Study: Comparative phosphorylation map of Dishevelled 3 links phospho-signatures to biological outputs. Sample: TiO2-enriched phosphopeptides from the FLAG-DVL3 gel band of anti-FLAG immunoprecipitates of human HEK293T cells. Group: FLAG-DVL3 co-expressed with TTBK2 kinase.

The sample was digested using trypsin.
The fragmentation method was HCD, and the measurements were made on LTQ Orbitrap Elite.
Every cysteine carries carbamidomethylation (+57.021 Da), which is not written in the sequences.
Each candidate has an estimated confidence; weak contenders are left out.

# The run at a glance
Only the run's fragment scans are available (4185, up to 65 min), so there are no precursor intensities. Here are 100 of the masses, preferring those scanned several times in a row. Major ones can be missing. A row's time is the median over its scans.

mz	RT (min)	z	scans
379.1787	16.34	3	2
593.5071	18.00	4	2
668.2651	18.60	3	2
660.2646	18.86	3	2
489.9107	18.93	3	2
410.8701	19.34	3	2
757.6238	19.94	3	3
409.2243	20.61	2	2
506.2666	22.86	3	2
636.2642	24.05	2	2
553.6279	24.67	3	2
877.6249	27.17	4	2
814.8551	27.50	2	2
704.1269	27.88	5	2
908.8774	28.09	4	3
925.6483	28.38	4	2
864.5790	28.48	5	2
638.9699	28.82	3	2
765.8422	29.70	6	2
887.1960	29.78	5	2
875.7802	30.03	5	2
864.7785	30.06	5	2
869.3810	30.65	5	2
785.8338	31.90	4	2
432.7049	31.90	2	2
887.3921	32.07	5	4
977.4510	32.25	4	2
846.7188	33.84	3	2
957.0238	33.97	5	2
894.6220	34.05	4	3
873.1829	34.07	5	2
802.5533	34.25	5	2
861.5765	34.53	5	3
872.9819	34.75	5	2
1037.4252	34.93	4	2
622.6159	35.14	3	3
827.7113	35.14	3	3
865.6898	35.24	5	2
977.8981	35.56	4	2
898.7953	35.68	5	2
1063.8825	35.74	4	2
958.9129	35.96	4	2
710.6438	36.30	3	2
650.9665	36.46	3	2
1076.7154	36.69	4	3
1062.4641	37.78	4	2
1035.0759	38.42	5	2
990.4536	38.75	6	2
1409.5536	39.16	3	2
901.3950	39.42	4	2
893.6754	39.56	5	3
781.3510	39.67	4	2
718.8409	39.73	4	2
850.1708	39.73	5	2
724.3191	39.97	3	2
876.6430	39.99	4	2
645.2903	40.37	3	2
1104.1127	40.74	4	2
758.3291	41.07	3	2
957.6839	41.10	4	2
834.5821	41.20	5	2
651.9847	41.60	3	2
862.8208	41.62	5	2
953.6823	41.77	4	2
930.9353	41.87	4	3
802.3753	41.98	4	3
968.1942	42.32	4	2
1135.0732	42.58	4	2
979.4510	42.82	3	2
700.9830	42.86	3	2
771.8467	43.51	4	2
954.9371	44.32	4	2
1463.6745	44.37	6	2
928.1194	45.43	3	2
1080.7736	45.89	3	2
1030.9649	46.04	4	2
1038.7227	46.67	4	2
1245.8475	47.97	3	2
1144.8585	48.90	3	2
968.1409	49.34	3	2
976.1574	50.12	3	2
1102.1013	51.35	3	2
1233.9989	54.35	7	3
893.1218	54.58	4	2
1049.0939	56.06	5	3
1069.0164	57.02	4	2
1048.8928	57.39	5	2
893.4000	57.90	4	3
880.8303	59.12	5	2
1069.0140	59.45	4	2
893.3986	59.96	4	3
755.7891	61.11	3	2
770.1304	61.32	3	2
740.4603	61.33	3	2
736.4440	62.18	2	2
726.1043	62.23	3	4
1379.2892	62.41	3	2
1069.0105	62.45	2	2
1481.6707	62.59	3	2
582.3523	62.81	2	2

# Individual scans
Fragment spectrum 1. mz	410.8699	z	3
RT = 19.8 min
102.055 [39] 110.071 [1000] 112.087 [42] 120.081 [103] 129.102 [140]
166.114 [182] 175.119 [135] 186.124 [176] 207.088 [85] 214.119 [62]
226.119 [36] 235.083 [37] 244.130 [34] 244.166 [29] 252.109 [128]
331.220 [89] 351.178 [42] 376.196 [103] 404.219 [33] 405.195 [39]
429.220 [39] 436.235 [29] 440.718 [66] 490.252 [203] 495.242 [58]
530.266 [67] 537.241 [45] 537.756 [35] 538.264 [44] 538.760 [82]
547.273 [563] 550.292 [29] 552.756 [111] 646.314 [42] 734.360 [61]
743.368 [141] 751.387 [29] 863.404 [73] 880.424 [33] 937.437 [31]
Potential peptides:
1. HNVEGFTDRR - high, 99%
Source protein: Segment polarity protein dishevelled homolog DVL-3 (DVL3, Q92997)
Peak annotations:
| m/z | ion |
|---|---|
| 175.119 | y1 |
| 331.220 | y2 |
| 166.114 | y2(2+) |
| 751.387 | y6 |
| 376.196 | y6(2+) |
| 880.424 | y7 |
| 440.718 | y7(2+) |
| 490.252 | y8(2+) |
| 547.273 | y9(2+) |
| 252.109 | b2 |
| 351.178 | b3 |
| 537.241 | b5 |
| 429.220 | y3-NH3 |
| 530.266 | y4-NH3 |
| 734.360 | y6-NH3 |
| 863.404 | y7-NH3 |
| 538.264 | y9-H2O(2+) |
| 538.760 | y9-NH3(2+) |
| 235.083 | b2-NH3 |
| 405.195 | precursor-NH3(3+) |
| 186.124 | internal NV-CO |
| 214.119 | internal NV |
| 102.055 | Imm-E |
| 110.071 | Imm-H |
| 112.087 | Imm-R-NH3 |
| 120.081 | Imm-F |

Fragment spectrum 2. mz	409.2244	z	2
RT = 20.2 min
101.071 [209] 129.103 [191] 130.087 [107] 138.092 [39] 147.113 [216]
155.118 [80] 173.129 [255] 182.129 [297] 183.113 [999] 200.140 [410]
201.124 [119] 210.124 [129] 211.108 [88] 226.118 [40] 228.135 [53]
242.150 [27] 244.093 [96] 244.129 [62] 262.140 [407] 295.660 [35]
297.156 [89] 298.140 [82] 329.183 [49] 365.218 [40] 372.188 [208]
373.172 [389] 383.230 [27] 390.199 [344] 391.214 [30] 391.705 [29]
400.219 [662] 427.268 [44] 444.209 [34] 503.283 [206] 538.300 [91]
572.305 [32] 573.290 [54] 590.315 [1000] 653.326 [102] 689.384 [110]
Potential peptides:
1. QVSLQDK - high, 99%
Source protein: Chymotrypsinogen A (P00766, Bos taurus) (or a close relative), a common contaminant
Peak annotations:
| m/z | ion |
|---|---|
| 147.113 | y1 |
| 262.140 | y2 |
| 390.199 | y3 |
| 503.283 | y4 |
| 590.315 | y5 |
| 295.660 | y5(2+) |
| 689.384 | y6 |
| 228.135 | b2 |
| 129.103 | y1-H2O |
| 130.087 | y1-NH3 |
| 244.129 | y2-H2O |
| 372.188 | y3-H2O |
| 373.172 | y3-NH3 |
| 572.305 | y5-H2O |
| 573.290 | y5-NH3 |
| 210.124 | b2-H2O |
| 211.108 | b2-NH3 |
| 297.156 | b3-H2O |
| 298.140 | b3-NH3 |
| 538.300 | b5-H2O |
| 653.326 | b6-H2O |
| 101.071 | a1 |
| 200.140 | a2 |
| 400.219 | precursor-H2O(2+) |
| 173.129 | internal SL-CO |
| 183.113 | internal SL-H2O |
| 201.124 | internal SL |
| 242.150 | internal LQ |
| 244.093 | internal QD |
| 329.183 | internal SLQ |
| 444.209 | internal SLQD |

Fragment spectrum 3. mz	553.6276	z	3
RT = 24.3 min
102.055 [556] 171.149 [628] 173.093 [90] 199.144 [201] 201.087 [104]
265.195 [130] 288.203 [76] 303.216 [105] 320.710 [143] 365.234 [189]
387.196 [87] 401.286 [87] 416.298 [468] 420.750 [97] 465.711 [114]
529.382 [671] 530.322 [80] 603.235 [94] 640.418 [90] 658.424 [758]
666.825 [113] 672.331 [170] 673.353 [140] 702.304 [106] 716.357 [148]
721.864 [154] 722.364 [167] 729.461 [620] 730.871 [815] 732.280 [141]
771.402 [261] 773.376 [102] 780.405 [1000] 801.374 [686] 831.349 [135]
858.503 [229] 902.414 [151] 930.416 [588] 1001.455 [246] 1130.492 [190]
Potential peptides:
1. VVDRDSEEAEIIRK - high, 99%
Source protein: Poly [ADP-ribose] polymerase 1 (PARP1, P09874)
Peak annotations:
| m/z | ion |
|---|---|
| 303.216 | y2 |
| 416.298 | y3 |
| 529.382 | y4 |
| 265.195 | y4(2+) |
| 658.424 | y5 |
| 729.461 | y6 |
| 365.234 | y6(2+) |
| 858.503 | y7 |
| 673.353 | y11(2+) |
| 730.871 | y12(2+) |
| 780.405 | y13(2+) |
| 199.144 | b2 |
| 672.331 | b6 |
| 801.374 | b7 |
| 930.416 | b8 |
| 465.711 | b8(2+) |
| 1001.455 | b9 |
| 1130.492 | b10 |
| 640.418 | y5-H2O |
| 320.710 | y5-H2O(2+) |
| 420.750 | y7-H2O(2+) |
| 721.864 | y12-H2O(2+) |
| 722.364 | y12-NH3(2+) |
| 771.402 | y13-H2O(2+) |
| 171.149 | a2 |
| 773.376 | a7 |
| 173.093 | internal EA-CO |
| 201.087 | internal EA |
| 102.055 | Imm-E |

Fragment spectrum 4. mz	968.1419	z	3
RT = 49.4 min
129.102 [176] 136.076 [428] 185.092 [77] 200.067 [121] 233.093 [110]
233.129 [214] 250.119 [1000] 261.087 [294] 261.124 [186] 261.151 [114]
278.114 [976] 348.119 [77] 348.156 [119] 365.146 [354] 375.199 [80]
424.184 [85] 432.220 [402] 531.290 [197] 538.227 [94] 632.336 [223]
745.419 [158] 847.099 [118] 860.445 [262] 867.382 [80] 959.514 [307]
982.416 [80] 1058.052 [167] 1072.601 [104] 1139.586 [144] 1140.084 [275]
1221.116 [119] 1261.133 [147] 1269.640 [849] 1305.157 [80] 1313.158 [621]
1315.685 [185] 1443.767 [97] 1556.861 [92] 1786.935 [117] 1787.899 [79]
Potential peptides:
1. NYSPYYNTIDDLKDQIVDLTVGNNK - high, 99%
Source protein: Keratin, type I cytoskeletal 9 (KRT9, P35527) (or a close relative), a common contaminant
Peak annotations:
| m/z | ion |
|---|---|
| 375.199 | y3 |
| 432.220 | y4 |
| 531.290 | y5 |
| 632.336 | y6 |
| 745.419 | y7 |
| 860.445 | y8 |
| 959.514 | y9 |
| 1072.601 | y10 |
| 1315.685 | y12 |
| 1443.767 | y13 |
| 1556.861 | y14 |
| 1786.935 | y16 |
| 1058.052 | y19(2+) |
| 1139.586 | y20(2+) |
| 1221.116 | y21(2+) |
| 1269.640 | y22(2+) |
| 1313.158 | y23(2+) |
| 278.114 | b2 |
| 365.146 | b3 |
| 129.102 | y1-H2O |
| 1261.133 | y22-NH3(2+) |
| 261.087 | b2-NH3 |
| 348.119 | b3-NH3 |
| 250.119 | a2 |
| 185.092 | internal SP |
| 233.129 | internal PY-CO |
| 261.124 | internal PY |
| 348.156 | internal YSP |
| 424.184 | internal PYY |
| 538.227 | internal PYYN |
| 136.076 | Imm-Y |
| 1140.084 | y20(2+) M+1 |

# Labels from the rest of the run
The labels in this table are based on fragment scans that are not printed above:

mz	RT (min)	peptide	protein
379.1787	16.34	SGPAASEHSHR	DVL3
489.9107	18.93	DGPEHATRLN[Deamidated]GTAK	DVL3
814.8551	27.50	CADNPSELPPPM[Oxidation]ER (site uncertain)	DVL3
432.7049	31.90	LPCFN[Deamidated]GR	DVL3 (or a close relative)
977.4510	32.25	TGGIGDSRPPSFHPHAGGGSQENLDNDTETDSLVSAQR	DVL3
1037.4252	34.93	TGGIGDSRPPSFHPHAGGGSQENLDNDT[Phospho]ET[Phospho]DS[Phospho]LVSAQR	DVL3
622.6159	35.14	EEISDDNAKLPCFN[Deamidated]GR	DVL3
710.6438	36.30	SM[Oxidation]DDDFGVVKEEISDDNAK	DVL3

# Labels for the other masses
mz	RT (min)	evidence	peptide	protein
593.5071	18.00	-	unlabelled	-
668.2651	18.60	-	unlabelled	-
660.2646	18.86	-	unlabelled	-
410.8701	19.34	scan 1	HNVEGFTDRR	DVL3
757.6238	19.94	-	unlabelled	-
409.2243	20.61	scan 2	QVSLQDK	Chymotrypsinogen A (P00766) of Bos taurus (or a close relative), a contaminant
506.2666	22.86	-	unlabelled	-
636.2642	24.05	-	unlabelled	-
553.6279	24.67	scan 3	VVDRDSEEAEIIRK	PARP1
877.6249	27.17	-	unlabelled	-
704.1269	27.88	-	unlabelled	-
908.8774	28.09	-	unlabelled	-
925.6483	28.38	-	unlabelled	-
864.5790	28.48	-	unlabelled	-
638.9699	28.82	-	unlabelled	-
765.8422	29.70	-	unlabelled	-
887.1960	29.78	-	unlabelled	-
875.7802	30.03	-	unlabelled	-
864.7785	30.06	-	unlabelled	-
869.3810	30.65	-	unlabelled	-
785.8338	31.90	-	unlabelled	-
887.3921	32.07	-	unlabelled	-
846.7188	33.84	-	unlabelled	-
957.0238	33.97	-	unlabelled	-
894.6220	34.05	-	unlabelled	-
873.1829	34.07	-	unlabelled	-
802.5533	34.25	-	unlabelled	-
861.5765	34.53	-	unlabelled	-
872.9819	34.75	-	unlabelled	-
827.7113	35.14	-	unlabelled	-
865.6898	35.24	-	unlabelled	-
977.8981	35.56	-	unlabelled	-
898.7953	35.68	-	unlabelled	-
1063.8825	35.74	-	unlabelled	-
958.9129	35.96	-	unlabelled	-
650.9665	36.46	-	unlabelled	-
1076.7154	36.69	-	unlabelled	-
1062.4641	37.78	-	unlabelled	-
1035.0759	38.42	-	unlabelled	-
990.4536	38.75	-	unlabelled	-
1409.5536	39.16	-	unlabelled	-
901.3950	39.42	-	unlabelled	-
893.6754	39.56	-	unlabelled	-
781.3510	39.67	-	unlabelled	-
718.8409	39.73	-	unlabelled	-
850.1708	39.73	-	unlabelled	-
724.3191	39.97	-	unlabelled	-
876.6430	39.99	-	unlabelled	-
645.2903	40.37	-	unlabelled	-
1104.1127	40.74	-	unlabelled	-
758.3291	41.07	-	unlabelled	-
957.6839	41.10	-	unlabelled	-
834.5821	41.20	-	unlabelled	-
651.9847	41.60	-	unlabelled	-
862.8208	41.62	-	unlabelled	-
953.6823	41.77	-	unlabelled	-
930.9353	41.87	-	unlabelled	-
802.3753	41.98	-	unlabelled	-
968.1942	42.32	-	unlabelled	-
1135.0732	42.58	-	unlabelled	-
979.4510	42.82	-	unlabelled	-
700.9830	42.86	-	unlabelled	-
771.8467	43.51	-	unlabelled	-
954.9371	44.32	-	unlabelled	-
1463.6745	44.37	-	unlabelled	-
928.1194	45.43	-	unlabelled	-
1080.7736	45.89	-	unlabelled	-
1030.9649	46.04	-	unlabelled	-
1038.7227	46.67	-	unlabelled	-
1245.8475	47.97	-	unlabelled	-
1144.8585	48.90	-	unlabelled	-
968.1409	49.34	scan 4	NYSPYYNTIDDLKDQIVDLTVGNNK	KRT9 (or a close relative), a contaminant
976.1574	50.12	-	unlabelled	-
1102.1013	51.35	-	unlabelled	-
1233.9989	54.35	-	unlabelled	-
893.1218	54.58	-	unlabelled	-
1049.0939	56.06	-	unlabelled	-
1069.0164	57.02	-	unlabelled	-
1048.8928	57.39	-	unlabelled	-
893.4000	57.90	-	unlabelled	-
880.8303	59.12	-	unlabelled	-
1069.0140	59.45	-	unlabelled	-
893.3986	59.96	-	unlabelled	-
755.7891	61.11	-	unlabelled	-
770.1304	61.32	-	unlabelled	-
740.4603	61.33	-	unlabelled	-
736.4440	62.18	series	likely a PEG-type polymer or detergent, one of a series with steps of C2H4O	-
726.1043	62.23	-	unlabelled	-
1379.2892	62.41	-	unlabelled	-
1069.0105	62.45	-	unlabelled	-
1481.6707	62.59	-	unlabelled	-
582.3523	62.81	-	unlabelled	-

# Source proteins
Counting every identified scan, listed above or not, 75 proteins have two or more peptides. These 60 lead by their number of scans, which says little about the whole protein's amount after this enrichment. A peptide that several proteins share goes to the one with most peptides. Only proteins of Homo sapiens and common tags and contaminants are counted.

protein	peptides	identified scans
Segment polarity protein dishevelled homolog DVL-3 (DVL3, Q92997)	66	136
Keratin, type II cytoskeletal 1 (KRT1, P04264), a common contaminant	25	26
Heterogeneous nuclear ribonucleoprotein U-like protein 1 (HNRNPUL1, Q9BUJ2)	19	22
Keratin, type I cytoskeletal 9 (KRT9, P35527), a common contaminant	16	18
Keratin, type I cytoskeletal 10 (KRT10, P13645), a common contaminant	16	17
Poly [ADP-ribose] polymerase 1 (PARP1, P09874)	15	16
Chymotrypsinogen A (P00766, Bos taurus), a common contaminant	11	16
Staphylococcal nuclease domain-containing protein 1 (SND1, Q7KZF4)	10	13
Cell division cycle 5-like protein (CDC5L, Q99459)	12	12
RNA cytosine C(5)-methyltransferase NSUN2 (NSUN2, Q08J23)	11	11
Dermcidin (DCD, P81605), a common contaminant	10	10
Keratin, type II cytoskeletal 2 epidermal (KRT2, P35908), a common contaminant	10	10
Heterogeneous nuclear ribonucleoprotein U (HNRNPU, Q00839)	9	10
Transcription intermediary factor 1-beta (TRIM28, Q13263)	8	10
Nucleolar RNA helicase 2 (DDX21, Q9NR30)	6	8
Neutral alpha-glucosidase AB (GANAB, Q14697)	7	7
Pre-mRNA-processing factor 6 (PRPF6, O94906)	7	7
Endoplasmin (HSP90B1, P14625)	7	7
Serrate RNA effector molecule homolog (SRRT, Q9BXP5)	7	7
Trypsin (P00761, Sus scrofa), a common contaminant	7	7
Eukaryotic translation initiation factor 3 subunit B (EIF3B, P55884)	6	7
C-1-tetrahydrofolate synthase, cytoplasmic (MTHFD1, P11586)	6	6
DNA ligase 3 (LIG3, P49916)	6	6
DNA replication licensing factor MCM3 (MCM3, P25205)	5	6
N-alpha-acetyltransferase 15, NatA auxiliary subunit (NAA15, Q9BXJ9)	4	6
Peptidyl-prolyl cis-trans isomerase G (PPIG, Q13427)	5	5
Calmodulin-like protein 5 (CALML5, Q9NZT1), a common contaminant	5	5
Eukaryotic translation initiation factor 3 subunit C (EIF3C, Q99613)	5	5
ATP-binding cassette sub-family F member 1 (ABCF1, Q8NE71)	5	5
ATP-citrate synthase (ACLY, P53396)	5	5
AP-2 complex subunit beta (AP2B1, P63010)	5	5
DNA replication licensing factor MCM6 (MCM6, Q14566)	5	5
YTH domain-containing protein 1 (YTHDC1, Q96MU7)	5	5
Splicing factor, proline- and glutamine-rich (SFPQ, P23246)	4	5
Sodium/potassium-transporting ATPase subunit alpha-1 (ATP1A1, P05023)	4	4
ATP-dependent RNA helicase DDX54 (DDX54, Q8TDD1)	4	4
DNA topoisomerase 1 (TOP1, P11387)	4	4
Lon protease homolog, mitochondrial (LONP1, P36776)	4	4
Nucleolin (NCL, P19338)	4	4
Protein S100-A9 (S100A9, P06702)	4	4
DNA replication licensing factor MCM4 (MCM4, P33991)	4	4
Exosome complex exonuclease RRP44 (DIS3, Q9Y2L1)	4	4
Kinesin-1 heavy chain (KIF5B, P33176)	3	4
La-related protein 4 (LARP4, Q71RC2)	3	4
Heat shock 70 kDa protein 4 (HSPA4, P34932)	3	4
Alpha-S1-casein (CSN1S1, P02662, Bos taurus), a common contaminant	3	4
Probable ATP-dependent RNA helicase DDX10 (DDX10, Q13206)	3	3
AP-2 complex subunit alpha-2 (AP2A2, O94973)	3	3
Heterogeneous nuclear ribonucleoprotein U-like protein 2 (HNRNPUL2, Q1KMD3)	3	3
Coatomer subunit beta' (COPB2, P35606)	3	3
Lymphoid-specific helicase (HELLS, Q9NRZ9)	3	3
Interleukin enhancer-binding factor 3 (ILF3, Q12906)	3	3
Coatomer subunit beta (COPB1, P53618)	3	3
ATP-dependent DNA/RNA helicase DHX36 (DHX36, Q9H2U1)	3	3
Beta-lactoglobulin (LGB, P02754, Bos taurus), a common contaminant	3	3
HMG box transcription factor BBX (BBX, Q8WY36)	2	2
Serine/arginine repetitive matrix protein 2 (SRRM2, Q9UQ35)	2	2
Golgin subfamily A member 4 (GOLGA4, Q13439)	2	2
Alanine--tRNA ligase, cytoplasmic (AARS1, P49588)	2	2
General transcription factor 3C polypeptide 3 (GTF3C3, Q9Y5Q9)	2	2